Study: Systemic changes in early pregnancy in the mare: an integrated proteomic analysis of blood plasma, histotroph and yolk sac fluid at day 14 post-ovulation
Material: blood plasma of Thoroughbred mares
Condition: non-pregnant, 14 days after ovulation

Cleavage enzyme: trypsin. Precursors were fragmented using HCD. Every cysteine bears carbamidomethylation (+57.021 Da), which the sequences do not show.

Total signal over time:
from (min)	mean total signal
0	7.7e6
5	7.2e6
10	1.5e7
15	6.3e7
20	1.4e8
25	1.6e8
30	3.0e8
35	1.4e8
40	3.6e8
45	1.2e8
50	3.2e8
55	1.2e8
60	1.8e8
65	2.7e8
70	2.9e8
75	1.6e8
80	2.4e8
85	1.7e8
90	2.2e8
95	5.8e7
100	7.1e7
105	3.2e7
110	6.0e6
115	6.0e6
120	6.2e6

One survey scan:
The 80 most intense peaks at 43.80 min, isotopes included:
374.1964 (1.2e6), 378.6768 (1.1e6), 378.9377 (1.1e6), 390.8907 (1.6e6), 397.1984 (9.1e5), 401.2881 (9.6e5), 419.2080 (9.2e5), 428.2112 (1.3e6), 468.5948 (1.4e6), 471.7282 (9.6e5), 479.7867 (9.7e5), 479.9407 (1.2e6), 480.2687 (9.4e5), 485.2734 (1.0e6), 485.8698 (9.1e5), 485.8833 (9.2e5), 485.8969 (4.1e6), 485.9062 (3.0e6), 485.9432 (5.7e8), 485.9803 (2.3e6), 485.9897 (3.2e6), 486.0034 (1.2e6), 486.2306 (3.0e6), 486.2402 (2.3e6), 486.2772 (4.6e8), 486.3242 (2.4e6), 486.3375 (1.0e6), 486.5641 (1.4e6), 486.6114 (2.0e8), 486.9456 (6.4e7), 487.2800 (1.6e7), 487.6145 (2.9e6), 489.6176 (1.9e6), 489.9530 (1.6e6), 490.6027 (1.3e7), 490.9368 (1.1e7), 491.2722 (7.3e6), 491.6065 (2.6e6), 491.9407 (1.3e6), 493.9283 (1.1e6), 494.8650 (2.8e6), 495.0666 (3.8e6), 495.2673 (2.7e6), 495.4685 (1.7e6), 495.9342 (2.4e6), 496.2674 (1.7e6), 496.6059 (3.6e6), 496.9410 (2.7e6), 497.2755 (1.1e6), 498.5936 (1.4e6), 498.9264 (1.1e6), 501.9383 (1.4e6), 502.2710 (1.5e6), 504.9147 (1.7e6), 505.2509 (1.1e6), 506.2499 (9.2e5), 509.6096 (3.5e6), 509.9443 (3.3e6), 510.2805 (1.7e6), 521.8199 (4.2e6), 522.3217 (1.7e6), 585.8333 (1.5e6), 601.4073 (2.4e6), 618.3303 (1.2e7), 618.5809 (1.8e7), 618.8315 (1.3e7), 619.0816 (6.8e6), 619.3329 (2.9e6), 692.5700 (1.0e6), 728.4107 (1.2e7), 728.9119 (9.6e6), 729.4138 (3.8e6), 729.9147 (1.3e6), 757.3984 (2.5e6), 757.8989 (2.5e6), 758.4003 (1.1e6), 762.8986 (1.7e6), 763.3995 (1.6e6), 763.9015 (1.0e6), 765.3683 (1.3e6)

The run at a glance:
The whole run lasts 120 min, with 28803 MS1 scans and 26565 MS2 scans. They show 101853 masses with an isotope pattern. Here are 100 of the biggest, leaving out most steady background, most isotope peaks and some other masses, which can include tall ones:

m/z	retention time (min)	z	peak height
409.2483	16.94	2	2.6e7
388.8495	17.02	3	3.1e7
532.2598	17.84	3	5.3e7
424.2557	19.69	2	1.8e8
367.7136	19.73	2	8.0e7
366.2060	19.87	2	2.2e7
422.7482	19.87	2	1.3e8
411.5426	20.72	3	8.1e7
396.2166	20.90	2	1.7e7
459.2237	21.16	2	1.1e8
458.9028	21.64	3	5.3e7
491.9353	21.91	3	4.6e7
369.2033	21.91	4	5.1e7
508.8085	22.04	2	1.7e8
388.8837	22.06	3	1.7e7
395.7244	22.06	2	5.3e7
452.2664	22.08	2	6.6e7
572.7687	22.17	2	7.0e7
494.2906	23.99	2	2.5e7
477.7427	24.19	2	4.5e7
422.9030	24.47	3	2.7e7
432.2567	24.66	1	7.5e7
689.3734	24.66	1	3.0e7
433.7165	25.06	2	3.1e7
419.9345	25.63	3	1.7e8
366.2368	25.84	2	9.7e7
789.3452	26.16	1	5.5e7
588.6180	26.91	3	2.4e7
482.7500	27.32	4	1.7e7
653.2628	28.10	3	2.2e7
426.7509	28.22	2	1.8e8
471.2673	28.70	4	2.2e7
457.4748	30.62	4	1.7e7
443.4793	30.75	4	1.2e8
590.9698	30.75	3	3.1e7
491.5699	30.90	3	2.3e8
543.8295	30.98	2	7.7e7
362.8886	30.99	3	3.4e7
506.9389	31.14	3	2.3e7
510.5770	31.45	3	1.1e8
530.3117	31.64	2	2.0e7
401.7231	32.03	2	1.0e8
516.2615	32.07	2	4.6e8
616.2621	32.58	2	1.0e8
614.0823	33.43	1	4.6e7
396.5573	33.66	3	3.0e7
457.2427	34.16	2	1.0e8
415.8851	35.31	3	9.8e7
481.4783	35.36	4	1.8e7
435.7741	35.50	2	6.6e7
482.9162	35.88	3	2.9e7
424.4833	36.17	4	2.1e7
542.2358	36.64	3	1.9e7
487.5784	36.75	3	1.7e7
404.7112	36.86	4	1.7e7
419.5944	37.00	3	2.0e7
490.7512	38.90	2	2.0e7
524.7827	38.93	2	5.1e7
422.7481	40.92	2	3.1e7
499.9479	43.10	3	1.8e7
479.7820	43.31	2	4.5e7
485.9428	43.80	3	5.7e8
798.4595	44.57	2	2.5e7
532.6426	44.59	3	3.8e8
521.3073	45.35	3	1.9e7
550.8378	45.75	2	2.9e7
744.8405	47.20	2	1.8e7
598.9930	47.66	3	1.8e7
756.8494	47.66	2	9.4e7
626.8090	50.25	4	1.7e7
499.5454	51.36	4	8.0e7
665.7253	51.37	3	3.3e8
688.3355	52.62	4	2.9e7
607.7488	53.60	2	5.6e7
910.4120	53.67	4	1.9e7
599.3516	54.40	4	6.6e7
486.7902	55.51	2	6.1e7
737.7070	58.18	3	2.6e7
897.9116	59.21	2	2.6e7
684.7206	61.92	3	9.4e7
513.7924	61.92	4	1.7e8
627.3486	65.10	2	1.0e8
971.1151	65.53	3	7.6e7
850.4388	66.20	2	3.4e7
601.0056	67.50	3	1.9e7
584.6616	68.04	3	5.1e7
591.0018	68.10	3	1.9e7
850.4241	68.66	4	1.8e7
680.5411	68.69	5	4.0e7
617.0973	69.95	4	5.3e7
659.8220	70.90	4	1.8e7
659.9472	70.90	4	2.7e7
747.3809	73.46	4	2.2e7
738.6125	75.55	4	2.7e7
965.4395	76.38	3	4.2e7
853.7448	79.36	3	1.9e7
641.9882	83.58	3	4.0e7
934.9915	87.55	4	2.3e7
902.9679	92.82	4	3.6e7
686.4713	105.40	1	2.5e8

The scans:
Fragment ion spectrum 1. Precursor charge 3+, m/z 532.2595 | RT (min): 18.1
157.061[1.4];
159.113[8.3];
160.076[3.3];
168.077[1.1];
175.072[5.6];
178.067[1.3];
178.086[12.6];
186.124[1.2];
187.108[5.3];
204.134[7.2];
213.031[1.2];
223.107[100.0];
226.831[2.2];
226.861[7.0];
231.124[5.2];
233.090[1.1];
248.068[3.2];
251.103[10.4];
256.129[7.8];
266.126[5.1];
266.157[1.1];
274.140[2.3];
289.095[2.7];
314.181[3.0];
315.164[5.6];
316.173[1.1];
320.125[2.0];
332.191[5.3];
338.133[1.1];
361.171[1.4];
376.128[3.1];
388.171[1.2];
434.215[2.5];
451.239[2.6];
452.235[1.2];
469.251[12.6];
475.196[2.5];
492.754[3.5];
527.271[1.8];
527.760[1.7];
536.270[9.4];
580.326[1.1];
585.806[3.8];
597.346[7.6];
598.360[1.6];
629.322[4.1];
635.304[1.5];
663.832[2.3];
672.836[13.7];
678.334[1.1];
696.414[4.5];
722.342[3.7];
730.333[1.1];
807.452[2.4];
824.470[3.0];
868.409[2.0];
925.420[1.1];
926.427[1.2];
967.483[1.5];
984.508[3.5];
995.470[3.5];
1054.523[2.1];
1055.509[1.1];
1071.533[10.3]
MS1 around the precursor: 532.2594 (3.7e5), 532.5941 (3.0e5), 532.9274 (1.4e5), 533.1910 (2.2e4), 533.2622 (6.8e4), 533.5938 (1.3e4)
First choice: SYSSVSCQVKHQGK [99%]
From: Immmunoglobulin lambda light chain variable region (IGL, A0A0A1E6K4)
Annotation:
157.061[1.4] = internal SS-18;
159.113[8.3] = ?;
160.076[3.3] = ?;
168.077[1.1] = ?;
175.072[5.6] = internal SS;
178.067[1.3] = ?;
178.086[12.6] = ?;
186.124[1.2] = y2-18;
187.108[5.3] = y2-17;
204.134[7.2] = y2;
213.031[1.2] = ?;
223.107[100.0] = a2;
226.831[2.2] = ?;
226.861[7.0] = ?;
231.124[5.2] = ?;
233.090[1.1] = b2-18;
248.068[3.2] = internal SC;
251.103[10.4] = b2;
256.129[7.8] = internal SSV-18;
266.126[5.1] = internal HQ;
266.157[1.1] = ?;
274.140[2.3] = internal SSV;
289.095[2.7] = internal CQ;
314.181[3.0] = y3-18;
315.164[5.6] = y3-17;
316.173[1.1] = ?;
320.125[2.0] = b3-18;
332.191[5.3] = y3;
338.133[1.1] = b3;
361.171[1.4] = internal SSVS;
376.128[3.1] = internal SCQ;
388.171[1.2] = ?;
434.215[2.5] = ?;
451.239[2.6] = y4-18;
452.235[1.2] = ?;
469.251[12.6] = y4;
475.196[2.5] = internal VSCQ;
492.754[3.5] = y8^2;
527.271[1.8] = y9-18^2;
527.760[1.7] = y9-17^2;
536.270[9.4] = y9^2;
580.326[1.1] = y5-17;
585.806[3.8] = y10^2;
597.346[7.6] = y5;
598.360[1.6] = ?;
629.322[4.1] = y11^2;
635.304[1.5] = ?;
663.832[2.3] = y12-18^2;
672.836[13.7] = y12^2;
678.334[1.1] = ?;
696.414[4.5] = y6;
722.342[3.7] = ?;
730.333[1.1] = ?;
807.452[2.4] = y7-17;
824.470[3.0] = y7;
868.409[2.0] = ?;
925.420[1.1] = ?;
926.427[1.2] = ?;
967.483[1.5] = y8-17;
984.508[3.5] = y8;
995.470[3.5] = ?;
1054.523[2.1] = ?;
1055.509[1.1] = ?;
1071.533[10.3] = y9

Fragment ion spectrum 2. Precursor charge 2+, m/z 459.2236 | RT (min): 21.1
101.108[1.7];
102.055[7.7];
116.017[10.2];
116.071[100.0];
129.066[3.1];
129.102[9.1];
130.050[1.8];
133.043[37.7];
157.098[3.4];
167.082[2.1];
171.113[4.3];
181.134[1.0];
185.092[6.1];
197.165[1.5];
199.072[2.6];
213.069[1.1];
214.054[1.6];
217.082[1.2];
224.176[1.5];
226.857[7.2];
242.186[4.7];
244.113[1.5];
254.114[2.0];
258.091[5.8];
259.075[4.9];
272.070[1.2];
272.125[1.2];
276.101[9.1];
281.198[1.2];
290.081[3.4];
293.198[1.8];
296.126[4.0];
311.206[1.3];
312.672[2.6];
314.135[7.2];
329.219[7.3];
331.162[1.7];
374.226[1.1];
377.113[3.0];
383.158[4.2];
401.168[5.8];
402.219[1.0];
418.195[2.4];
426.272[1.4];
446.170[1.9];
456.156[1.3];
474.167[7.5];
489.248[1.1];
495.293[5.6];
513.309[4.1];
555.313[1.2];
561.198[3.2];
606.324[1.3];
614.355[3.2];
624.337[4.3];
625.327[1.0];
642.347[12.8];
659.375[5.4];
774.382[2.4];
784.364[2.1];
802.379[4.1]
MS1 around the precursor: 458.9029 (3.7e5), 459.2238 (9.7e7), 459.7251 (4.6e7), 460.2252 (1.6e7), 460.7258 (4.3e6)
First choice: KLSPSECP [99%]
From: Ig-like domain-containing protein (A0A9L0TM00)
Annotation:
101.108[1.7] = a1;
102.055[7.7] = immonium E;
116.017[10.2] = ?;
116.071[100.0] = y1;
129.066[3.1] = ?;
129.102[9.1] = ?;
130.050[1.8] = ?;
133.043[37.7] = immonium C(cam);
157.098[3.4] = internal SP-28;
167.082[2.1] = internal SP-18;
171.113[4.3] = ?;
181.134[1.0] = ?;
185.092[6.1] = internal SP;
197.165[1.5] = ?;
199.072[2.6] = internal SE-18;
213.069[1.1] = ?;
214.054[1.6] = ?;
217.082[1.2] = internal SE;
224.176[1.5] = b2-18;
226.857[7.2] = ?;
242.186[4.7] = b2;
244.113[1.5] = ?;
254.114[2.0] = internal SPS-18;
258.091[5.8] = y2-18;
259.075[4.9] = ?;
272.070[1.2] = internal EC-18;
272.125[1.2] = internal SPS;
276.101[9.1] = y2;
281.198[1.2] = ?;
290.081[3.4] = internal EC;
293.198[1.8] = ?;
296.126[4.0] = internal PSE-18;
311.206[1.3] = b3-18;
312.672[2.6] = b6-18^2;
314.135[7.2] = internal PSE;
329.219[7.3] = b3;
331.162[1.7] = ?;
374.226[1.1] = ?;
377.113[3.0] = internal SEC;
383.158[4.2] = ?;
401.168[5.8] = internal SPSE;
402.219[1.0] = ?;
418.195[2.4] = ?;
426.272[1.4] = b4;
446.170[1.9] = ?;
456.156[1.3] = ?;
474.167[7.5] = y4-18;
489.248[1.1] = ?;
495.293[5.6] = b5-18;
513.309[4.1] = b5;
555.313[1.2] = ?;
561.198[3.2] = ?;
606.324[1.3] = ?;
614.355[3.2] = a6;
624.337[4.3] = b6-18;
625.327[1.0] = ?;
642.347[12.8] = b6;
659.375[5.4] = ?;
774.382[2.4] = a7;
784.364[2.1] = b7-18;
802.379[4.1] = b7

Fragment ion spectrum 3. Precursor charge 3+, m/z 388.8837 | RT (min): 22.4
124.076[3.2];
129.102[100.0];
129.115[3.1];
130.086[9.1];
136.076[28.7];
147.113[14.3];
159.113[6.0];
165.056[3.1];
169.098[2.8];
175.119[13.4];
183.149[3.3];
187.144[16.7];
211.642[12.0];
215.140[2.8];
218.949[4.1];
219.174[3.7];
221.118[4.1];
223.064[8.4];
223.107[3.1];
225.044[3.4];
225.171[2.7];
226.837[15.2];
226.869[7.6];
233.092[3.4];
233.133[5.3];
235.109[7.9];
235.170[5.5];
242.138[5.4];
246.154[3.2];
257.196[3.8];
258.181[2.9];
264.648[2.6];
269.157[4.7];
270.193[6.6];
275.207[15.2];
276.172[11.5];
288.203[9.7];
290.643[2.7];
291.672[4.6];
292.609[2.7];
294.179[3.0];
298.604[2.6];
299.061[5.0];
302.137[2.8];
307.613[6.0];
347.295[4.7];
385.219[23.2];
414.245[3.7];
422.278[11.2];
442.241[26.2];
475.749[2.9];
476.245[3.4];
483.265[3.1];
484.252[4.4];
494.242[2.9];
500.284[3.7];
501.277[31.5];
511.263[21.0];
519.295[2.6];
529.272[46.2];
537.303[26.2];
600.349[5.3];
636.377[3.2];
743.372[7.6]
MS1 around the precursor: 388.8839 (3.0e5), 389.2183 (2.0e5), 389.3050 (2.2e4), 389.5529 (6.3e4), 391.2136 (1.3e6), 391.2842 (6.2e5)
First choice: RLDGSVDFKK [99%]
From: Fibrinogen gamma chain (FGG, F6W2Y1)
Annotation:
124.076[3.2] = ?;
129.102[100.0] = y1-18;
129.115[3.1] = a1;
130.086[9.1] = y1-17;
136.076[28.7] = ?;
147.113[14.3] = y1;
159.113[6.0] = ?;
165.056[3.1] = ?;
169.098[2.8] = ?;
175.119[13.4] = ?;
183.149[3.3] = ?;
187.144[16.7] = ?;
211.642[12.0] = y3^2;
215.140[2.8] = ?;
218.949[4.1] = ?;
219.174[3.7] = ?;
221.118[4.1] = ?;
223.064[8.4] = ?;
223.107[3.1] = ?;
225.044[3.4] = ?;
225.171[2.7] = ?;
226.837[15.2] = ?;
226.869[7.6] = ?;
233.092[3.4] = ?;
233.133[5.3] = ?;
235.109[7.9] = ?;
235.170[5.5] = ?;
242.138[5.4] = ?;
246.154[3.2] = ?;
257.196[3.8] = y2-18;
258.181[2.9] = y2-17;
264.648[2.6] = ?;
269.157[4.7] = y4^2;
270.193[6.6] = b2;
275.207[15.2] = y2;
276.172[11.5] = ?;
288.203[9.7] = ?;
290.643[2.7] = ?;
291.672[4.6] = ?;
292.609[2.7] = ?;
294.179[3.0] = ?;
298.604[2.6] = ?;
299.061[5.0] = ?;
302.137[2.8] = internal SVD;
307.613[6.0] = ?;
347.295[4.7] = ?;
385.219[23.2] = b3;
414.245[3.7] = a4;
422.278[11.2] = y3;
442.241[26.2] = b4;
475.749[2.9] = ?;
476.245[3.4] = ?;
483.265[3.1] = ?;
484.252[4.4] = ?;
494.242[2.9] = ?;
500.284[3.7] = ?;
501.277[31.5] = a5;
511.263[21.0] = b5-18;
519.295[2.6] = y4-18;
529.272[46.2] = b5;
537.303[26.2] = y4;
600.349[5.3] = ?;
636.377[3.2] = y5;
743.372[7.6] = b7

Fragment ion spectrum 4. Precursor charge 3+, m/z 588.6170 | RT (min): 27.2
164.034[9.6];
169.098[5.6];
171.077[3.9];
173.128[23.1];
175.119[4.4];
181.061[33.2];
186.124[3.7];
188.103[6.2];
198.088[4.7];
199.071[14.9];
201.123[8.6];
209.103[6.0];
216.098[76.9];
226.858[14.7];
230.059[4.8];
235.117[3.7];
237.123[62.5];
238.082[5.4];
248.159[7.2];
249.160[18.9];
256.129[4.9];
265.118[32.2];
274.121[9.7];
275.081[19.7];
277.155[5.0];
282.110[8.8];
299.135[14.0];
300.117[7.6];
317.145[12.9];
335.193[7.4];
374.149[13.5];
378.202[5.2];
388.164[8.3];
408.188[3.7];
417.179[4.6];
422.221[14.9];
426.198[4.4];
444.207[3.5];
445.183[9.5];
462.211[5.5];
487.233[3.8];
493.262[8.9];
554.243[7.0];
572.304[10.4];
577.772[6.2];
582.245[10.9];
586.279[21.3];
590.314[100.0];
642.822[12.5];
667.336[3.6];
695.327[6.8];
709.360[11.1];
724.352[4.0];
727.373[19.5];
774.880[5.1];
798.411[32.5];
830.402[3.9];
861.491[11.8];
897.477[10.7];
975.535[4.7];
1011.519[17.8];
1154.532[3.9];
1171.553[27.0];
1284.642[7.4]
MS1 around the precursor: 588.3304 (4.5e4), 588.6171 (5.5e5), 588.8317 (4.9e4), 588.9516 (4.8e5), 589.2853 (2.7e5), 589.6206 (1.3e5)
First choice: SQTYICNVAHPASSTK [99%]
From: Immunoglobulin heavy constant mu (IGHM, A0A5F5PLA4)
Annotation:
164.034[9.6] = ?;
169.098[5.6] = internal PA;
171.077[3.9] = ?;
173.128[23.1] = ?;
175.119[4.4] = ?;
181.061[33.2] = ?;
186.124[3.7] = ?;
188.103[6.2] = a2;
198.088[4.7] = b2-18;
199.071[14.9] = b2-17;
201.123[8.6] = ?;
209.103[6.0] = internal AH;
216.098[76.9] = b2;
226.858[14.7] = ?;
230.059[4.8] = ?;
235.117[3.7] = internal HP;
237.123[62.5] = internal TY-28;
238.082[5.4] = ?;
248.159[7.2] = y2;
249.160[18.9] = internal YI-28;
256.129[4.9] = internal PAS;
265.118[32.2] = internal TY;
274.121[9.7] = internal IC;
275.081[19.7] = internal CN;
277.155[5.0] = internal YI;
282.110[8.8] = ?;
299.135[14.0] = b3-18;
300.117[7.6] = b3-17;
317.145[12.9] = b3;
335.193[7.4] = y3;
374.149[13.5] = internal CNV;
378.202[5.2] = internal TYI;
388.164[8.3] = internal ICN;
408.188[3.7] = ?;
417.179[4.6] = ?;
422.221[14.9] = y4;
426.198[4.4] = ?;
444.207[3.5] = internal PASST;
445.183[9.5] = internal CNVA;
462.211[5.5] = ?;
487.233[3.8] = internal ICNV;
493.262[8.9] = y5;
554.243[7.0] = ?;
572.304[10.4] = y6-18;
577.772[6.2] = y11-17^2;
582.245[10.9] = ?;
586.279[21.3] = y11^2;
590.314[100.0] = y6;
642.822[12.5] = y12^2;
667.336[3.6] = ?;
695.327[6.8] = ?;
709.360[11.1] = y7-18;
724.352[4.0] = y13^2;
727.373[19.5] = y7;
774.880[5.1] = y14^2;
798.411[32.5] = y8;
830.402[3.9] = y15-17^2;
861.491[11.8] = ?;
897.477[10.7] = y9;
975.535[4.7] = ?;
1011.519[17.8] = y10;
1154.532[3.9] = y11-17;
1171.553[27.0] = y11;
1284.642[7.4] = y12

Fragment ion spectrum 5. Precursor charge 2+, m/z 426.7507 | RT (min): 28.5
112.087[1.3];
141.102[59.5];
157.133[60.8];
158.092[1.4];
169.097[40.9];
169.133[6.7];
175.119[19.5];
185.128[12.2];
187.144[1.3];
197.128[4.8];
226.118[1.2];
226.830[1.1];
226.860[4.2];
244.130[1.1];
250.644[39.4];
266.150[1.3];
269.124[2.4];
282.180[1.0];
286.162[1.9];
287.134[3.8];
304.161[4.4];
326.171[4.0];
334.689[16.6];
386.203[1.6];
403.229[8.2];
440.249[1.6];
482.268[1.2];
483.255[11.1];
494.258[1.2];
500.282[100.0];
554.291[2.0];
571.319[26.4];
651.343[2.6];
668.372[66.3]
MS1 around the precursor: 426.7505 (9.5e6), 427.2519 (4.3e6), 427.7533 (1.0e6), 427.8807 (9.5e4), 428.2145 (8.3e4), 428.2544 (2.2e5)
First choice: ALPAPVER [99%]
From: Immunoglobulin heavy constant mu (IGHM, H9GZQ9)
Annotation:
112.087[1.3] = immonium R-17;
141.102[59.5] = internal PA-28;
157.133[60.8] = a2;
158.092[1.4] = y1-17;
169.097[40.9] = internal PA;
169.133[6.7] = internal PV-28;
175.119[19.5] = y1;
185.128[12.2] = b2;
187.144[1.3] = ?;
197.128[4.8] = internal PV;
226.118[1.2] = ?;
226.830[1.1] = ?;
226.860[4.2] = ?;
244.130[1.1] = ?;
250.644[39.4] = y4^2;
266.150[1.3] = internal PAP;
269.124[2.4] = ?;
282.180[1.0] = b3;
286.162[1.9] = y5^2;
287.134[3.8] = y2-17;
304.161[4.4] = y2;
326.171[4.0] = internal PVE;
334.689[16.6] = y6^2;
386.203[1.6] = y3-17;
403.229[8.2] = y3;
440.249[1.6] = ?;
482.268[1.2] = y4-18;
483.255[11.1] = y4-17;
494.258[1.2] = internal PAPVE;
500.282[100.0] = y4;
554.291[2.0] = y5-17;
571.319[26.4] = y5;
651.343[2.6] = y6-17;
668.372[66.3] = y6

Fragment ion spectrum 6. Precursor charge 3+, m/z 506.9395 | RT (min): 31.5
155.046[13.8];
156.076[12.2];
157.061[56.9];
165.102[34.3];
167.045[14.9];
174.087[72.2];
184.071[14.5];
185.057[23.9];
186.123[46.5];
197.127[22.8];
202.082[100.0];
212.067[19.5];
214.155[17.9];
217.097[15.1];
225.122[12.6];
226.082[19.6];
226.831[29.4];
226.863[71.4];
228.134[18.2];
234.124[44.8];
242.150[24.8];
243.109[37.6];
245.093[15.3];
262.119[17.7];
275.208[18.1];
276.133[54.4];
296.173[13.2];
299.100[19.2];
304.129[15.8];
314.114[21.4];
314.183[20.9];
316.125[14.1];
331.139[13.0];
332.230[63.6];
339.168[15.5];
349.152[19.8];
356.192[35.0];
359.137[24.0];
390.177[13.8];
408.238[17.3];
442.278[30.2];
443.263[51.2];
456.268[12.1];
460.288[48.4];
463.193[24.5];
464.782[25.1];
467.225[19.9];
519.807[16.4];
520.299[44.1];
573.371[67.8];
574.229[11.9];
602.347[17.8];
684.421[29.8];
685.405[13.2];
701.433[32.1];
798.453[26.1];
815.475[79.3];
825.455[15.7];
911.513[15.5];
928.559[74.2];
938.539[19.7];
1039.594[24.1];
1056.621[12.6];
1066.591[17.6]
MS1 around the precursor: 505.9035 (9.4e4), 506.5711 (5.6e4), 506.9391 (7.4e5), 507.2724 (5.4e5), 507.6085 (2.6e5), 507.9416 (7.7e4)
First choice: NSNFQLNQLQGKK [99%]
From: Serotransferrin (TF, P27425)
Annotation:
155.046[13.8] = ?;
156.076[12.2] = ?;
157.061[56.9] = ?;
165.102[34.3] = ?;
167.045[14.9] = ?;
174.087[72.2] = a2;
184.071[14.5] = b2-18;
185.057[23.9] = b2-17;
186.123[46.5] = internal GK;
197.127[22.8] = ?;
202.082[100.0] = b2;
212.067[19.5] = ?;
214.155[17.9] = internal QL-28;
217.097[15.1] = ?;
225.122[12.6] = ?;
226.082[19.6] = ?;
226.831[29.4] = ?;
226.863[71.4] = ?;
228.134[18.2] = internal LN;
234.124[44.8] = internal NF-28;
242.150[24.8] = internal QL;
243.109[37.6] = internal NQ;
245.093[15.3] = ?;
262.119[17.7] = internal NF;
275.208[18.1] = y2;
276.133[54.4] = internal FQ;
296.173[13.2] = ?;
299.100[19.2] = b3-17;
304.129[15.8] = ?;
314.114[21.4] = ?;
314.183[20.9] = internal QGK;
316.125[14.1] = b3;
331.139[13.0] = internal SNF-18;
332.230[63.6] = y3;
339.168[15.5] = ?;
349.152[19.8] = internal SNF;
356.192[35.0] = internal QLN;
359.137[24.0] = ?;
390.177[13.8] = internal NFQ;
408.238[17.3] = y7^2;
442.278[30.2] = y4-18;
443.263[51.2] = y4-17;
456.268[12.1] = y8-17^2;
460.288[48.4] = y4;
463.193[24.5] = b4;
464.782[25.1] = y8^2;
467.225[19.9] = ?;
519.807[16.4] = ?;
520.299[44.1] = y9-17^2;
573.371[67.8] = y5;
574.229[11.9] = b5-17;
602.347[17.8] = y10^2;
684.421[29.8] = ?;
685.405[13.2] = ?;
701.433[32.1] = y6;
798.453[26.1] = y7-17;
815.475[79.3] = y7;
825.455[15.7] = ?;
911.513[15.5] = ?;
928.559[74.2] = y8;
938.539[19.7] = ?;
1039.594[24.1] = y9-17;
1056.621[12.6] = y9;
1066.591[17.6] = ?

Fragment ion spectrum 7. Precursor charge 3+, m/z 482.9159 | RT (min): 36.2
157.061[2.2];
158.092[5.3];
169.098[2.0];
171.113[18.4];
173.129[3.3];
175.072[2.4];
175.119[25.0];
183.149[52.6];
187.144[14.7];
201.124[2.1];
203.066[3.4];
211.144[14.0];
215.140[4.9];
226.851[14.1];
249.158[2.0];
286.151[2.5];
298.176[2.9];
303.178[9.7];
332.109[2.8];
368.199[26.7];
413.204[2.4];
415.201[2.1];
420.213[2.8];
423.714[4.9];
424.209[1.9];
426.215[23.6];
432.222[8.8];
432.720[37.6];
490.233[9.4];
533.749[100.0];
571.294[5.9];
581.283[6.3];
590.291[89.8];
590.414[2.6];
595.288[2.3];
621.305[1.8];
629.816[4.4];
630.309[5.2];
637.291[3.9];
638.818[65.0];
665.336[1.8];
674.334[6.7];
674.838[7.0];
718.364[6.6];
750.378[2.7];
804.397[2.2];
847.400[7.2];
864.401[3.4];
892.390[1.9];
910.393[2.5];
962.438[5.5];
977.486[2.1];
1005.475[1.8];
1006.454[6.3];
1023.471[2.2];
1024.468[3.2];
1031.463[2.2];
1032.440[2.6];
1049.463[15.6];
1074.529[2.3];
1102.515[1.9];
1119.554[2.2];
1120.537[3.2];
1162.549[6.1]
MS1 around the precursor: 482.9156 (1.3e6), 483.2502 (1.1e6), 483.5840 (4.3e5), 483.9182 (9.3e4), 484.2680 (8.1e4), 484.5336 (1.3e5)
First choice: VAPLSDEFREGAR [99%]
From: Apolipoprotein A-I (APOA1, F6Z2L5)
Annotation:
157.061[2.2] = ?;
158.092[5.3] = y1-17;
169.098[2.0] = internal AP;
171.113[18.4] = b2;
173.129[3.3] = internal LS-28;
175.072[2.4] = internal SD-28;
175.119[25.0] = y1;
183.149[52.6] = internal PL-28;
187.144[14.7] = ?;
201.124[2.1] = internal LS;
203.066[3.4] = internal SD;
211.144[14.0] = internal PL;
215.140[4.9] = ?;
226.851[14.1] = ?;
249.158[2.0] = ?;
286.151[2.5] = y3-17;
298.176[2.9] = internal PLS;
303.178[9.7] = y3;
332.109[2.8] = internal SDE;
368.199[26.7] = y6^2;
413.204[2.4] = internal PLSD;
415.201[2.1] = ?;
420.213[2.8] = ?;
423.714[4.9] = y7-18^2;
424.209[1.9] = y7-17^2;
426.215[23.6] = y11^3;
432.222[8.8] = y4;
432.720[37.6] = y7^2;
490.233[9.4] = y8^2;
533.749[100.0] = y9^2;
571.294[5.9] = y5-17;
581.283[6.3] = y10-18^2;
590.291[89.8] = y10^2;
590.414[2.6] = ?;
595.288[2.3] = ?;
621.305[1.8] = ?;
629.816[4.4] = y11-18^2;
630.309[5.2] = y11-17^2;
637.291[3.9] = ?;
638.818[65.0] = y11^2;
665.336[1.8] = y12-18^2;
674.334[6.7] = y12^2;
674.838[7.0] = y12^2 M+1;
718.364[6.6] = y6-17;
750.378[2.7] = ?;
804.397[2.2] = ?;
847.400[7.2] = y7-17;
864.401[3.4] = ?;
892.390[1.9] = ?;
910.393[2.5] = ?;
962.438[5.5] = y8-17;
977.486[2.1] = ?;
1005.475[1.8] = ?;
1006.454[6.3] = ?;
1023.471[2.2] = ?;
1024.468[3.2] = ?;
1031.463[2.2] = ?;
1032.440[2.6] = ?;
1049.463[15.6] = y9-17;
1074.529[2.3] = ?;
1102.515[1.9] = ?;
1119.554[2.2] = ?;
1120.537[3.2] = ?;
1162.549[6.1] = y10-17

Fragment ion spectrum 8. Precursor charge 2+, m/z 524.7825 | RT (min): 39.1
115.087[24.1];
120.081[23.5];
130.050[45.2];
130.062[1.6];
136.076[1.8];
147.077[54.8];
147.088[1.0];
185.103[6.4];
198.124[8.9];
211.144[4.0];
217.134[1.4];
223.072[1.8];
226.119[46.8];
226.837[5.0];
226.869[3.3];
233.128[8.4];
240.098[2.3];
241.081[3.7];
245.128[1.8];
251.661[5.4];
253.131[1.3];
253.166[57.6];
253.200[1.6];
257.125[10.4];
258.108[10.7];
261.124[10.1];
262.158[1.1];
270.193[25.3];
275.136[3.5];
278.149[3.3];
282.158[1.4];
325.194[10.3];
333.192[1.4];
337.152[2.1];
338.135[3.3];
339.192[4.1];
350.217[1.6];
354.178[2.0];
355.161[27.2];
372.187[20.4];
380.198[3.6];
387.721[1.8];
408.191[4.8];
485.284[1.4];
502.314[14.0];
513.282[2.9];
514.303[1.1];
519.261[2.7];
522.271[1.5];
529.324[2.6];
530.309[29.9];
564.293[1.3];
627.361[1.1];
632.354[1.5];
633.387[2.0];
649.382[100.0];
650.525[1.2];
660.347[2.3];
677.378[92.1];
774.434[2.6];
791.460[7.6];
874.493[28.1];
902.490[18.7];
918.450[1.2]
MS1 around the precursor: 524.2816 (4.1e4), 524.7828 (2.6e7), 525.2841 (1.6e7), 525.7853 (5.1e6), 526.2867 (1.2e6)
First choice: IRPYFPQQ [98%]
From: Fibrinogen beta chain (FGB, F6PH38)
Annotation:
115.087[24.1] = ?;
120.081[23.5] = immonium F;
130.050[45.2] = y1-17;
130.062[1.6] = ?;
136.076[1.8] = immonium Y;
147.077[54.8] = y1;
147.088[1.0] = ?;
185.103[6.4] = ?;
198.124[8.9] = internal PQ-28;
211.144[4.0] = ?;
217.134[1.4] = internal FP-28;
223.072[1.8] = ?;
226.119[46.8] = internal PQ;
226.837[5.0] = ?;
226.869[3.3] = ?;
233.128[8.4] = internal PY-28;
240.098[2.3] = ?;
241.081[3.7] = ?;
245.128[1.8] = internal FP;
251.661[5.4] = ?;
253.131[1.3] = ?;
253.166[57.6] = b2-17;
253.200[1.6] = ?;
257.125[10.4] = y2-18;
258.108[10.7] = y2-17;
261.124[10.1] = internal PY;
262.158[1.1] = ?;
270.193[25.3] = b2;
275.136[3.5] = y2;
278.149[3.3] = ?;
282.158[1.4] = ?;
325.194[10.3] = ?;
333.192[1.4] = ?;
337.152[2.1] = ?;
338.135[3.3] = ?;
339.192[4.1] = b5^2;
350.217[1.6] = b3-17;
354.178[2.0] = y3-18;
355.161[27.2] = y3-17;
372.187[20.4] = y3;
380.198[3.6] = ?;
387.721[1.8] = b6^2;
408.191[4.8] = internal PYF;
485.284[1.4] = ?;
502.314[14.0] = a4;
513.282[2.9] = b4-17;
514.303[1.1] = ?;
519.261[2.7] = y4;
522.271[1.5] = ?;
529.324[2.6] = ?;
530.309[29.9] = b4;
564.293[1.3] = internal RPYF;
627.361[1.1] = ?;
632.354[1.5] = ?;
633.387[2.0] = ?;
649.382[100.0] = a5;
650.525[1.2] = ?;
660.347[2.3] = b5-17;
677.378[92.1] = b5;
774.434[2.6] = b6;
791.460[7.6] = ?;
874.493[28.1] = a7;
902.490[18.7] = b7;
918.450[1.2] = y7-17

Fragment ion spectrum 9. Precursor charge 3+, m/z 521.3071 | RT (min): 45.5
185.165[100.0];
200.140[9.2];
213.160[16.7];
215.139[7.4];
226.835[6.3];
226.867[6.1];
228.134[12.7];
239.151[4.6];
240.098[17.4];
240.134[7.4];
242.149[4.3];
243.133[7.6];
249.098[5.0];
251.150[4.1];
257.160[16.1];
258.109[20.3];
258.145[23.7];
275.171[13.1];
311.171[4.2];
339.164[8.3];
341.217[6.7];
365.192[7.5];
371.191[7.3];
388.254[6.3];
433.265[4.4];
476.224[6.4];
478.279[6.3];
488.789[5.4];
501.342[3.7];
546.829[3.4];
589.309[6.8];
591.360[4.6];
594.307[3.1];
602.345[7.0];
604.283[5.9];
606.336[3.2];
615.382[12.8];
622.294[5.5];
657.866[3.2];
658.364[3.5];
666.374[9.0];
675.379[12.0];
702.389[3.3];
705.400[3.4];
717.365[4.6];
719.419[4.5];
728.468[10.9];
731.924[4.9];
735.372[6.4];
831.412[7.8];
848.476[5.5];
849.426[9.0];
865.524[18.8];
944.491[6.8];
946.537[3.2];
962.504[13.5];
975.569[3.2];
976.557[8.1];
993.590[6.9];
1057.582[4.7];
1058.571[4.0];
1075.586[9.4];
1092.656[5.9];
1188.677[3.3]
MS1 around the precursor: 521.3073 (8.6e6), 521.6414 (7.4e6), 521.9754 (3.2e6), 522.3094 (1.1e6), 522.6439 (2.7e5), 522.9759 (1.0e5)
First choice: VIEQVQHINLLQK [99%]
From: Fibrinogen alpha chain (FGA, A0A3Q2HTG2)
Annotation:
185.165[100.0] = a2;
200.140[9.2] = internal QV-28;
213.160[16.7] = b2;
215.139[7.4] = internal IE-28;
226.835[6.3] = ?;
226.867[6.1] = ?;
228.134[12.7] = internal QV;
239.151[4.6] = ?;
240.098[17.4] = internal EQ-18;
240.134[7.4] = ?;
242.149[4.3] = internal LQ;
243.133[7.6] = internal IE;
249.098[5.0] = ?;
251.150[4.1] = internal HI;
257.160[16.1] = y2-18;
258.109[20.3] = internal EQ;
258.145[23.7] = y2-17;
275.171[13.1] = y2;
311.171[4.2] = ?;
339.164[8.3] = ?;
341.217[6.7] = internal INL;
365.192[7.5] = internal VQH;
371.191[7.3] = internal IEQ;
388.254[6.3] = y3;
433.265[4.4] = y7^2;
476.224[6.4] = ?;
478.279[6.3] = internal VQHI;
488.789[5.4] = ?;
501.342[3.7] = y4;
546.829[3.4] = y9^2;
589.309[6.8] = ?;
591.360[4.6] = ?;
594.307[3.1] = ?;
602.345[7.0] = y10-17^2;
604.283[5.9] = ?;
606.336[3.2] = ?;
615.382[12.8] = y5;
622.294[5.5] = ?;
657.866[3.2] = ?;
658.364[3.5] = ?;
666.374[9.0] = y11-18^2;
675.379[12.0] = y11^2;
702.389[3.3] = ?;
705.400[3.4] = ?;
717.365[4.6] = ?;
719.419[4.5] = ?;
728.468[10.9] = y6;
731.924[4.9] = y12^2;
735.372[6.4] = ?;
831.412[7.8] = ?;
848.476[5.5] = ?;
849.426[9.0] = ?;
865.524[18.8] = y7;
944.491[6.8] = ?;
946.537[3.2] = ?;
962.504[13.5] = ?;
975.569[3.2] = ?;
976.557[8.1] = y8-17;
993.590[6.9] = y8;
1057.582[4.7] = ?;
1058.571[4.0] = ?;
1075.586[9.4] = ?;
1092.656[5.9] = y9;
1188.677[3.3] = ?

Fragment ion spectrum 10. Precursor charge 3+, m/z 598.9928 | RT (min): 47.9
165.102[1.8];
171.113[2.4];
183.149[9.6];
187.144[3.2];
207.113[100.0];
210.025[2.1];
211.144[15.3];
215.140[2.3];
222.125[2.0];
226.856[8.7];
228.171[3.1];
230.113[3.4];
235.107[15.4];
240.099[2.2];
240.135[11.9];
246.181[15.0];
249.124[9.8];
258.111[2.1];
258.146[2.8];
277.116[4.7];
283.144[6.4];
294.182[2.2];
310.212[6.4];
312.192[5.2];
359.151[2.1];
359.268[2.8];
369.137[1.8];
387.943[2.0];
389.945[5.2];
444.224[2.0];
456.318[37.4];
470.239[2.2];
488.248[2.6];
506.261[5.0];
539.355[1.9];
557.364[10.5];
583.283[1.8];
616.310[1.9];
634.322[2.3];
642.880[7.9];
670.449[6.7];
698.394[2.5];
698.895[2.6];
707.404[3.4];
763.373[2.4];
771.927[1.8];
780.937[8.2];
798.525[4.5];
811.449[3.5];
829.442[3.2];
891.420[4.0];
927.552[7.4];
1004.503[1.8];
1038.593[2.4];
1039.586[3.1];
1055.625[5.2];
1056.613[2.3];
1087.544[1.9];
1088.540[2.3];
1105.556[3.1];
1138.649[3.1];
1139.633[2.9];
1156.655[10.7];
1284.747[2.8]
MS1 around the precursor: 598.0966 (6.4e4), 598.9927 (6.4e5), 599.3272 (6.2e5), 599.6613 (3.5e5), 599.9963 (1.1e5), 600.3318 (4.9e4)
First choice: AYFEKTQEQLTPLVK [99%]
From: Apolipoprotein A-II (APOA2, A0A9L0R4P3)
Annotation:
165.102[1.8] = ?;
171.113[2.4] = ?;
183.149[9.6] = internal PL-28;
187.144[3.2] = internal LT-28;
207.113[100.0] = a2;
210.025[2.1] = ?;
211.144[15.3] = internal PL;
215.140[2.3] = internal LT;
222.125[2.0] = ?;
226.856[8.7] = ?;
228.171[3.1] = y2-18;
230.113[3.4] = internal TQ;
235.107[15.4] = b2;
240.099[2.2] = internal QE-18;
240.135[11.9] = internal EK-18;
246.181[15.0] = y2;
249.124[9.8] = internal FE-28;
258.111[2.1] = internal QE;
258.146[2.8] = internal EK;
277.116[4.7] = internal FE;
283.144[6.4] = ?;
294.182[2.2] = internal LTP-18;
310.212[6.4] = internal PLV;
312.192[5.2] = internal LTP;
359.151[2.1] = ?;
359.268[2.8] = y3;
369.137[1.8] = ?;
387.943[2.0] = ?;
389.945[5.2] = ?;
444.224[2.0] = ?;
456.318[37.4] = y4;
470.239[2.2] = ?;
488.248[2.6] = ?;
506.261[5.0] = internal FEKT;
539.355[1.9] = y5-18;
557.364[10.5] = y5;
583.283[1.8] = ?;
616.310[1.9] = ?;
634.322[2.3] = ?;
642.880[7.9] = y11^2;
670.449[6.7] = y6;
698.394[2.5] = y12-18^2;
698.895[2.6] = y12-17^2;
707.404[3.4] = y12^2;
763.373[2.4] = ?;
771.927[1.8] = y13-18^2;
780.937[8.2] = y13^2;
798.525[4.5] = ?;
811.449[3.5] = ?;
829.442[3.2] = ?;
891.420[4.0] = ?;
927.552[7.4] = y8;
1004.503[1.8] = ?;
1038.593[2.4] = y9-17;
1039.586[3.1] = ?;
1055.625[5.2] = ?;
1056.613[2.3] = ?;
1087.544[1.9] = ?;
1088.540[2.3] = ?;
1105.556[3.1] = ?;
1138.649[3.1] = y10-18;
1139.633[2.9] = y10-17;
1156.655[10.7] = y10;
1284.747[2.8] = y11

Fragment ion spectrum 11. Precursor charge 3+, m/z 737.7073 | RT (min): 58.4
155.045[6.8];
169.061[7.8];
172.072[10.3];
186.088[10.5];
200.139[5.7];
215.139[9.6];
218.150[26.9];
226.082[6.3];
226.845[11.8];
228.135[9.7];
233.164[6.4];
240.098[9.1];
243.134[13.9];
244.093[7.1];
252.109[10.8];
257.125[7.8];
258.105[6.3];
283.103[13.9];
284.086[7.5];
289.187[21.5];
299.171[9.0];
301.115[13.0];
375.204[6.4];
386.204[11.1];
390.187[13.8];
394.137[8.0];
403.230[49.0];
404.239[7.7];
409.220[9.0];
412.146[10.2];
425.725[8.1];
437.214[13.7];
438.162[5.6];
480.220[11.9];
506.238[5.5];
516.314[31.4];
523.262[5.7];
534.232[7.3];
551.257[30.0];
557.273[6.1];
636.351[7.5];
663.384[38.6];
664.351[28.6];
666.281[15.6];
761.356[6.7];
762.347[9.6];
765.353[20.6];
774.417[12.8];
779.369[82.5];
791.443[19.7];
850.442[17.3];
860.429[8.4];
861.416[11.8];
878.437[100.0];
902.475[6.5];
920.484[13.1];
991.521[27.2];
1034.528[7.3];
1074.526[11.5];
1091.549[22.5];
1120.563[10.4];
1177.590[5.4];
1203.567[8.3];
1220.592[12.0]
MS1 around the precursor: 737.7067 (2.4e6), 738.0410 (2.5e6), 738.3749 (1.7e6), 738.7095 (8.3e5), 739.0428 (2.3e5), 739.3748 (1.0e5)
First choice: LGEHNIDVLEGNEQFINAAK [99%]
From: Trypsin (P00761, Sus scrofa), a common contaminant
Annotation:
155.045[6.8] = ?;
169.061[7.8] = ?;
172.072[10.3] = internal GN;
186.088[10.5] = internal NA;
200.139[5.7] = y2-18;
215.139[9.6] = internal LE-28;
218.150[26.9] = y2;
226.082[6.3] = internal NE-18;
226.845[11.8] = ?;
228.135[9.7] = internal NI;
233.164[6.4] = ?;
240.098[9.1] = ?;
243.134[13.9] = internal LE;
244.093[7.1] = internal NE;
252.109[10.8] = internal HN;
257.125[7.8] = internal NAA;
258.105[6.3] = ?;
283.103[13.9] = internal EGN-18;
284.086[7.5] = ?;
289.187[21.5] = y3;
299.171[9.0] = internal INA;
301.115[13.0] = internal EGN;
375.204[6.4] = internal FIN;
386.204[11.1] = y4-17;
390.187[13.8] = b7^2;
394.137[8.0] = ?;
403.230[49.0] = y4;
404.239[7.7] = ?;
409.220[9.0] = a4;
412.146[10.2] = ?;
425.725[8.1] = ?;
437.214[13.7] = b4;
438.162[5.6] = ?;
480.220[11.9] = internal HNID;
506.238[5.5] = ?;
516.314[31.4] = y5;
523.262[5.7] = a5;
534.232[7.3] = b5-17;
551.257[30.0] = b5;
557.273[6.1] = ?;
636.351[7.5] = ?;
663.384[38.6] = y6;
664.351[28.6] = ?;
666.281[15.6] = ?;
761.356[6.7] = b7-18;
762.347[9.6] = b7-17;
765.353[20.6] = ?;
774.417[12.8] = y7-17;
779.369[82.5] = b7;
791.443[19.7] = y7;
850.442[17.3] = a8;
860.429[8.4] = b8-18;
861.416[11.8] = b8-17;
878.437[100.0] = b8;
902.475[6.5] = y8-18;
920.484[13.1] = y8;
991.521[27.2] = b9;
1034.528[7.3] = y9;
1074.526[11.5] = y10-17;
1091.549[22.5] = y10;
1120.563[10.4] = b10;
1177.590[5.4] = b11;
1203.567[8.3] = y11-17;
1220.592[12.0] = y11

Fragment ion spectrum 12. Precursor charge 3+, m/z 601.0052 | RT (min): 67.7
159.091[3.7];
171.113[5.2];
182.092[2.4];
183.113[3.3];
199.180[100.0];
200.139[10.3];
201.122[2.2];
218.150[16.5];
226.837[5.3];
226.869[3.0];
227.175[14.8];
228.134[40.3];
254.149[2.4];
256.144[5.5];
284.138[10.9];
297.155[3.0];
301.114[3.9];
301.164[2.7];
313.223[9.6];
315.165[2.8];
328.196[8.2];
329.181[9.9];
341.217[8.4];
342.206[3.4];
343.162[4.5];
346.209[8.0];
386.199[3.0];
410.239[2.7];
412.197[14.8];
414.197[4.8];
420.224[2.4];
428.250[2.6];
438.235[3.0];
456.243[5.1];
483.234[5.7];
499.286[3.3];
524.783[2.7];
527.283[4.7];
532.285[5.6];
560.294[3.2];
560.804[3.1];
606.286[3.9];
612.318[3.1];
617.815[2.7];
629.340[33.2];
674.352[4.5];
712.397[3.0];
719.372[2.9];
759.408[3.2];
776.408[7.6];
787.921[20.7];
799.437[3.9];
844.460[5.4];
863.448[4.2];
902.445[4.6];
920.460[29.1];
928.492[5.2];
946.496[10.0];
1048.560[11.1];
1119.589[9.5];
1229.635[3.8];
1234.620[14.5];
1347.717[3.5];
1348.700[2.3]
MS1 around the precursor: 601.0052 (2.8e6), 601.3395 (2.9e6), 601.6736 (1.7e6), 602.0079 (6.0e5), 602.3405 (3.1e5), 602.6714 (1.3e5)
First choice: IIGGLLDAKGSFPWQAK [99%]
From: Haptoglobin (LOC100067869, F6XWM5)
Annotation:
159.091[3.7] = immonium W;
171.113[5.2] = internal IG;
182.092[2.4] = ?;
183.113[3.3] = ?;
199.180[100.0] = a2;
200.139[10.3] = y2-18;
201.122[2.2] = y2-17;
218.150[16.5] = y2;
226.837[5.3] = ?;
226.869[3.0] = ?;
227.175[14.8] = b2;
228.134[40.3] = internal IGG;
254.149[2.4] = ?;
256.144[5.5] = internal PW-28;
284.138[10.9] = internal PW;
297.155[3.0] = ?;
301.114[3.9] = ?;
301.164[2.7] = ?;
313.223[9.6] = a4;
315.165[2.8] = internal DAK;
328.196[8.2] = y3-18;
329.181[9.9] = y3-17;
341.217[8.4] = b4;
342.206[3.4] = ?;
343.162[4.5] = ?;
346.209[8.0] = y3;
386.199[3.0] = ?;
410.239[2.7] = ?;
412.197[14.8] = internal PWQ;
414.197[4.8] = ?;
420.224[2.4] = internal KGSF;
428.250[2.6] = internal LDAK;
438.235[3.0] = ?;
456.243[5.1] = ?;
483.234[5.7] = internal PWQA;
499.286[3.3] = ?;
524.783[2.7] = y9^2;
527.283[4.7] = ?;
532.285[5.6] = y4;
560.294[3.2] = y10^2;
560.804[3.1] = ?;
606.286[3.9] = ?;
612.318[3.1] = y5-17;
617.815[2.7] = y11^2;
629.340[33.2] = y5;
674.352[4.5] = y12^2;
712.397[3.0] = ?;
719.372[2.9] = ?;
759.408[3.2] = y14^2;
776.408[7.6] = y6;
787.921[20.7] = y15^2;
799.437[3.9] = ?;
844.460[5.4] = y16^2;
863.448[4.2] = y7;
902.445[4.6] = y8-18;
920.460[29.1] = y8;
928.492[5.2] = ?;
946.496[10.0] = ?;
1048.560[11.1] = y9;
1119.589[9.5] = y10;
1229.635[3.8] = ?;
1234.620[14.5] = y11;
1347.717[3.5] = y12;
1348.700[2.3] = ?

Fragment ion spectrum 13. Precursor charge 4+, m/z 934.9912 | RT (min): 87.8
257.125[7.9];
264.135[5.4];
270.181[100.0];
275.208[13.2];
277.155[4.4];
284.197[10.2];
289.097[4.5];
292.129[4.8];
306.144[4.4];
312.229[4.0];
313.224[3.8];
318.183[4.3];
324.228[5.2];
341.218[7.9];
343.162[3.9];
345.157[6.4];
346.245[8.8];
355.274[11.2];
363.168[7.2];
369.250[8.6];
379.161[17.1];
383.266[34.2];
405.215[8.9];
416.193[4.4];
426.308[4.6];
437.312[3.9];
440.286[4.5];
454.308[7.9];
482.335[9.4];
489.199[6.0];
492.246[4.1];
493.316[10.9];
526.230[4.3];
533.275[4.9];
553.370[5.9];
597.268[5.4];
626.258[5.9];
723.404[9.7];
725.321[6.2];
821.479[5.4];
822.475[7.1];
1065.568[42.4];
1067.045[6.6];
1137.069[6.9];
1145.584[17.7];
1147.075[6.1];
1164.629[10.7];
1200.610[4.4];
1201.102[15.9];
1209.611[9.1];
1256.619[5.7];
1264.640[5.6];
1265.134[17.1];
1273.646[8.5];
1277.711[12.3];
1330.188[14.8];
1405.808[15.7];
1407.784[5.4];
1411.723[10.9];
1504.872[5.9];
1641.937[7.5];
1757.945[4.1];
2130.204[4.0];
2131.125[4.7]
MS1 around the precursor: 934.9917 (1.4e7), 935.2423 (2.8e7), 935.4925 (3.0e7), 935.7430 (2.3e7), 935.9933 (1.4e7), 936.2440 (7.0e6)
First choice: GLVLVAFSQYLQQCPFEDHVKLVNEVTEFAKK [99%]
From: Albumin (ALB, P35747)
Annotation:
257.125[7.9] = internal QQ;
264.135[5.4] = internal QY-28;
270.181[100.0] = b3;
275.208[13.2] = y2;
277.155[4.4] = internal YL;
284.197[10.2] = internal LVA;
289.097[4.5] = internal QC;
292.129[4.8] = internal QY;
306.144[4.4] = internal AFS;
312.229[4.0] = internal VLV;
313.224[3.8] = ?;
318.183[4.3] = internal VAF;
324.228[5.2] = ?;
341.218[7.9] = ?;
343.162[3.9] = internal VNE;
345.157[6.4] = internal FSQ-18;
346.245[8.8] = y3;
355.274[11.2] = a4;
363.168[7.2] = internal FSQ;
369.250[8.6] = ?;
379.161[17.1] = internal SQY;
383.266[34.2] = b4;
405.215[8.9] = internal QYL;
416.193[4.4] = ?;
426.308[4.6] = ?;
437.312[3.9] = ?;
440.286[4.5] = ?;
454.308[7.9] = ?;
482.335[9.4] = b5;
489.199[6.0] = internal PFED;
492.246[4.1] = internal SQYL;
493.316[10.9] = y4;
526.230[4.3] = internal FSQY;
533.275[4.9] = internal QYLQ;
553.370[5.9] = b6;
597.268[5.4] = ?;
626.258[5.9] = internal PFEDH;
723.404[9.7] = y6;
725.321[6.2] = ?;
821.479[5.4] = y14^2;
822.475[7.1] = y7;
1065.568[42.4] = y9;
1067.045[6.6] = ?;
1137.069[6.9] = y19-17^2;
1145.584[17.7] = y19^2;
1147.075[6.1] = ?;
1164.629[10.7] = y10;
1200.610[4.4] = y20-18^2;
1201.102[15.9] = y20-17^2;
1209.611[9.1] = y20^2;
1256.619[5.7] = ?;
1264.640[5.6] = y21-18^2;
1265.134[17.1] = y21-17^2;
1273.646[8.5] = y21^2;
1277.711[12.3] = y11;
1330.188[14.8] = y22^2;
1405.808[15.7] = y12;
1407.784[5.4] = ?;
1411.723[10.9] = y23^2;
1504.872[5.9] = y13;
1641.937[7.5] = y14;
1757.945[4.1] = ?;
2130.204[4.0] = ?;
2131.125[4.7] = ?

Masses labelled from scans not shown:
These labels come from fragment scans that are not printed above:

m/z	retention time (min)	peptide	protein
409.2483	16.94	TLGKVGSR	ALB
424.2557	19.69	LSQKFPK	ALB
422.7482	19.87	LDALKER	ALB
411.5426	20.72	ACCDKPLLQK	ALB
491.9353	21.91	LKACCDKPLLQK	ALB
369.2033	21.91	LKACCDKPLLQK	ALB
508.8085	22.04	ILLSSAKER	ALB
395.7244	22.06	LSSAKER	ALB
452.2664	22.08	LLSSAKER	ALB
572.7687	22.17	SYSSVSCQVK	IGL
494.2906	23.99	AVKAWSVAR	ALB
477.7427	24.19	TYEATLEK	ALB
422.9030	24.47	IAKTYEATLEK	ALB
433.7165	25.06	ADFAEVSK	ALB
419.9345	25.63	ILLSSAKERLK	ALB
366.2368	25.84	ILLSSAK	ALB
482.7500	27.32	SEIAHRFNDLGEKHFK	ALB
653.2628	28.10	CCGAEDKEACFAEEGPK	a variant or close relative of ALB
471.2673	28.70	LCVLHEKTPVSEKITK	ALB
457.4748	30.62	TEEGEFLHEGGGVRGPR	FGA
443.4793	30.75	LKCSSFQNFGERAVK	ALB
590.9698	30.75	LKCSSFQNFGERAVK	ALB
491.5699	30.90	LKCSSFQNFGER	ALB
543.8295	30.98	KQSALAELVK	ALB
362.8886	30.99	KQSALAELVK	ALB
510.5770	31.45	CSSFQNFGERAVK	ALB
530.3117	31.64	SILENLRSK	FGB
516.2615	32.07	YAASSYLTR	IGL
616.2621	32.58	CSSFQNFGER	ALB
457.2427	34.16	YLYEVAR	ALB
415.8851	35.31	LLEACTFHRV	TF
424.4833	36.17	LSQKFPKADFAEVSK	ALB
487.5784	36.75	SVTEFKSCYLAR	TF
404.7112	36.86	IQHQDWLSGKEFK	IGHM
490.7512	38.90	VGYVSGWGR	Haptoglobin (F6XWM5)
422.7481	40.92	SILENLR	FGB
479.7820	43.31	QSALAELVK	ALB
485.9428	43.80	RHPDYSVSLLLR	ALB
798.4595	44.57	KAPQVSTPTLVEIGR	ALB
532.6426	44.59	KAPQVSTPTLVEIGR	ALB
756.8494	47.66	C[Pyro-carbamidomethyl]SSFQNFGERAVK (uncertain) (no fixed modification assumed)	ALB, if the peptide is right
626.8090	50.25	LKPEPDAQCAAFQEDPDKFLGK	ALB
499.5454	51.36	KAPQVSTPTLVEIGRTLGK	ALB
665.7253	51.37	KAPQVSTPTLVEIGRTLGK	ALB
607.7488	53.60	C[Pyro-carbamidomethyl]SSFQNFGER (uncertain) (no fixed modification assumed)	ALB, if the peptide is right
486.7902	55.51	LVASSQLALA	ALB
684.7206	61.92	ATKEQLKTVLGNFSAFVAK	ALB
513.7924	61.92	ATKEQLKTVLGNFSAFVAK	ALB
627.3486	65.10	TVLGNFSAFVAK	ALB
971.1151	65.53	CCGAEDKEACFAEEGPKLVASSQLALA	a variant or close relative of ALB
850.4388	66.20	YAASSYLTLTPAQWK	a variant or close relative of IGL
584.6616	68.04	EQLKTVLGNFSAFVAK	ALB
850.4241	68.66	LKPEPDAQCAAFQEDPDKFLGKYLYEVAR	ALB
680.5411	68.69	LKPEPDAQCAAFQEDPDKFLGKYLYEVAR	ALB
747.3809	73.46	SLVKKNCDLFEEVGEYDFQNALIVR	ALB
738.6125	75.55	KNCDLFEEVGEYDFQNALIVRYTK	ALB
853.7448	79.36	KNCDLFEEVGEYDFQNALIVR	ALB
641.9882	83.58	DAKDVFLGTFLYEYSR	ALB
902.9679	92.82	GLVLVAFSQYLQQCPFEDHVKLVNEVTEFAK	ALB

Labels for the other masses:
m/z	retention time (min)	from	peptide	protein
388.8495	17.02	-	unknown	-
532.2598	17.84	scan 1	SYSSVSCQVKHQGK	IGL
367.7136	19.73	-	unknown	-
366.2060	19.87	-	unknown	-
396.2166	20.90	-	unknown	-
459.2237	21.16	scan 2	KLSPSECP	Ig-like domain-containing protein (A0A9L0TM00)
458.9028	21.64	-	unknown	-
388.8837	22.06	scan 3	RLDGSVDFKK	FGG
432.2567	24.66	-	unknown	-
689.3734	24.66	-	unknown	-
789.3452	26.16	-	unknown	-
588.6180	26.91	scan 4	SQTYICNVAHPASSTK	IGHM
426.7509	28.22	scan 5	ALPAPVER	IGHM
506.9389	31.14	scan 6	NSNFQLNQLQGKK	TF
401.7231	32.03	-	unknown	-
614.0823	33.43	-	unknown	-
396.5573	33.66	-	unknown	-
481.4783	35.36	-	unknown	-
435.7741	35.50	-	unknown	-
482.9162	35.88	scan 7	VAPLSDEFREGAR	APOA1
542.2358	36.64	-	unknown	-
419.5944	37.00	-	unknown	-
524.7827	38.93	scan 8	IRPYFPQQ	FGB
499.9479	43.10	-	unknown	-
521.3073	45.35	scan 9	VIEQVQHINLLQK	FGA
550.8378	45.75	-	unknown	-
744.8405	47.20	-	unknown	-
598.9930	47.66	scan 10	AYFEKTQEQLTPLVK	APOA2
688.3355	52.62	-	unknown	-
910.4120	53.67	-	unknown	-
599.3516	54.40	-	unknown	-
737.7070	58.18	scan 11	LGEHNIDVLEGNEQFINAAK	Trypsin (P00761) of Sus scrofa, a contaminant
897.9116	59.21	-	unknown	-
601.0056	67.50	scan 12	IIGGLLDAKGSFPWQAK	Haptoglobin (F6XWM5)
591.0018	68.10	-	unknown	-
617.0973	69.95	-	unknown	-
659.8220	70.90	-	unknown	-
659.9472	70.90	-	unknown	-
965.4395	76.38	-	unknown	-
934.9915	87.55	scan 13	GLVLVAFSQYLQQCPFEDHVKLVNEVTEFAKK	ALB
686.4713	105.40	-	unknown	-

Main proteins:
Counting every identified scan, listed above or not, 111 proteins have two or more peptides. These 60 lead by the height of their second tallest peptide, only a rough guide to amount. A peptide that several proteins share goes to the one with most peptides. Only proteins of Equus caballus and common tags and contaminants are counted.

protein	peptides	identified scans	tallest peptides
Albumin (ALB, P35747)	183	682	5.7e8 3.8e8 3.3e8
Immmunoglobulin lambda light chain variable region (IGL, A0A0A1E6K4)	62	119	4.6e8 7.0e7 5.3e7
Fibrinogen beta chain (FGB, F6PH38)	36	50	5.1e7 3.1e7 2.0e7
Trypsin (P00761, Sus scrofa), a common contaminant	8	38	1.1e8 2.6e7 2.1e7
Serotransferrin (TF, P27425)	104	158	9.8e7 2.3e7 1.7e7
Haptoglobin (LOC100067869, F6XWM5)	28	47	2.0e7 1.9e7 1.5e7
Fibrinogen alpha chain (FGA, A0A3Q2HTG2)	56	114	1.9e7 1.7e7 1.2e7
Immunoglobulin heavy constant mu (IGHM, H9GZQ9)	45	71	1.8e8 1.7e7 1.5e7
Apolipoprotein A-I (APOA1, A0A9L0RR06)	43	67	1.5e7 1.5e7 1.1e7
Apolipoprotein A-II (APOA2, A0A9L0R4P3)	15	30	1.8e7 1.2e7 9.1e6
Fibrinogen gamma chain (FGG, F6W2Y1)	51	80	1.7e7 1.1e7 9.3e6
Carboxylic ester hydrolase (LOC100050685, A0A9L0SFT5)	29	46	9.3e6 9.1e6 6.6e6
Immmunoglobulin lambda light chain variable region (IGL, A0A0A1E933)	9	19	1.1e7 8.8e6 7.3e6
Immunoglobulin heavy constant mu (IGHM, A0A3Q2I9S7)	24	40	9.3e6 8.5e6 7.9e6
Serpin family A member 1 (SERPINA1, A0A5F5PRE7)	40	60	1.4e7 8.4e6 7.9e6
Immunoglobulin heavy constant mu (IGHM, A0A5F5PLA4)	22	33	2.4e7 8.4e6 7.3e6
Alpha-1-B glycoprotein (A1BG, F6VJR6)	28	37	1.2e7 5.7e6 4.8e6
Histidine-rich glycoprotein (hrg, A0A915VF08)	22	35	7.0e6 5.5e6 1.8e6
Alpha-2-macroglobulin (A2M, F6RI47)	67	91	5.5e6 4.1e6 4.0e6
Ig-like domain-containing protein (A0A9L0TM00)	3	5	1.1e8 3.9e6 0
Antithrombin-III (SERPINC1, A0A9L0S3J2)	22	28	7.0e6 3.5e6 1.5e6
Ig mu chain C region (IGHM, A0A3Q2H908)	18	28	4.0e6 3.1e6 2.5e6
Plasminogen (PLG, A0A9L0SQ87)	22	29	3.1e6 2.8e6 2.5e6
Apolipoprotein A-I (APOA1, F6Z2L5)	5	10	2.9e7 2.8e6 1.4e6
Fibronectin (FN1, Q28377)	32	39	2.9e6 2.7e6 2.0e6
Joining chain of multimeric IgA and IgM (A0A9L0RV55)	7	11	5.9e6 2.7e6 1.6e6
Protein AMBP (AMBP, A0A5F5PEG5)	9	13	3.7e6 2.6e6 2.1e6
Transferrin (Q9TQW8)	4	7	8.0e6 2.2e6 7.1e5
Vitamin D-binding protein (GC, F6T0P6)	20	27	3.4e6 2.1e6 2.0e6
Complement factor B (CFB, A0A3Q2IDD2)	20	22	3.6e6 1.8e6 1.5e6
Complement C3 (C3, A0A9L0RG95)	29	32	1.8e6 1.6e6 1.1e6
Inter-alpha-trypsin inhibitor heavy chain H1 (ITIH1, A0A9L0S1S1)	25	30	7.2e6 1.6e6 1.1e6
Inter-alpha-trypsin inhibitor heavy chain 2 (ITIH2, F7DAF6)	21	24	2.2e6 1.6e6 1.1e6
Complement factor I (CFI, A0A9L0RE17)	9	9	1.8e6 1.6e6 6.7e5
Thiol proteinase inhibitor (KNG1, F7C0D9)	12	12	1.8e6 1.5e6 9.2e5
Ig-like domain-containing protein (A0A9L0SDG9)	8	12	2.3e6 1.5e6 6.3e5
Hemoglobin subunit beta (HBB, P02062)	6	7	1.6e6 1.5e6 6.8e5
Ig-like domain-containing protein (A0A3Q2LJM7)	4	6	8.7e6 1.4e6 1.1e6
Immmunoglobulin lambda light chain variable region (IGL, A0A0A1E487)	4	5	1.7e7 1.2e6 6.5e5
Ig-like domain-containing protein (A0A9L0RYU0)	2	2	1.4e6 1.2e6
Actin, cytoplasmic 1 (ACTB, P60708)	11	13	1.4e6 1.1e6 9.1e5
Gelsolin (GSN, Q28372)	11	11	1.9e6 1.1e6 7.5e5
Hemopexin (HPX, F6X1I8)	8	10	1.3e6 1.1e6 9.9e5
Afamin (AFM, F7B3I5)	7	7	1.3e6 1.0e6 7.9e5
Beta-2-glycoprotein 1 (APOH, F6Z041)	10	11	2.0e6 9.1e5 7.0e5
Prothrombin (F2, F7BFJ1)	9	10	1.3e6 9.1e5 8.1e5
Hemoglobin subunit alpha (HBA, P01958)	6	8	1.6e6 8.8e5 7.3e5
C4a anaphylatoxin (LOC100059239, A0A9L0R7H5)	29	32	1.0e6 8.2e5 7.5e5
Serpin family G member 1 (SERPING1, F7CZW9)	14	14	1.3e6 8.2e5 6.7e5
Apolipoprotein A-IV (APOA4, F6RZ27)	10	10	1.0e6 8.0e5 7.3e5
Vitronectin (VTN, F6V881)	8	10	1.4e6 8.0e5 4.4e5
Inter-alpha-trypsin inhibitor heavy chain 4 (ITIH4, A0A3Q2H3F6)	18	18	8.9e5 7.2e5 4.7e5
Ceruloplasmin (CP, F6PQ46)	22	28	9.0e5 7.0e5 5.5e5
CD5 molecule like (CD5L, A0A9L0TP99)	5	6	7.4e5 7.0e5 3.2e5
Alpha-2-HS-glycoprotein (AHSG, A0A5F5Q0V8)	7	12	2.9e6 6.7e5 4.4e5
Amine oxidase (G6PC1, F7DLT3)	2	2	7.2e5 5.8e5
Retinol-binding protein 4 (RBP4, Q28369)	4	4	8.3e5 5.3e5 5.8e4
Complement factor H (CFH, F7E3H8)	15	16	1.0e6 4.8e5 3.8e5
Fetuin B (FETUB, F6RRV1)	10	10	5.0e5 4.7e5 4.4e5
Immmunoglobulin lambda light chain variable region (IGL, A0A0A1E3X3)	4	7	1.4e7 4.3e5 7.6e4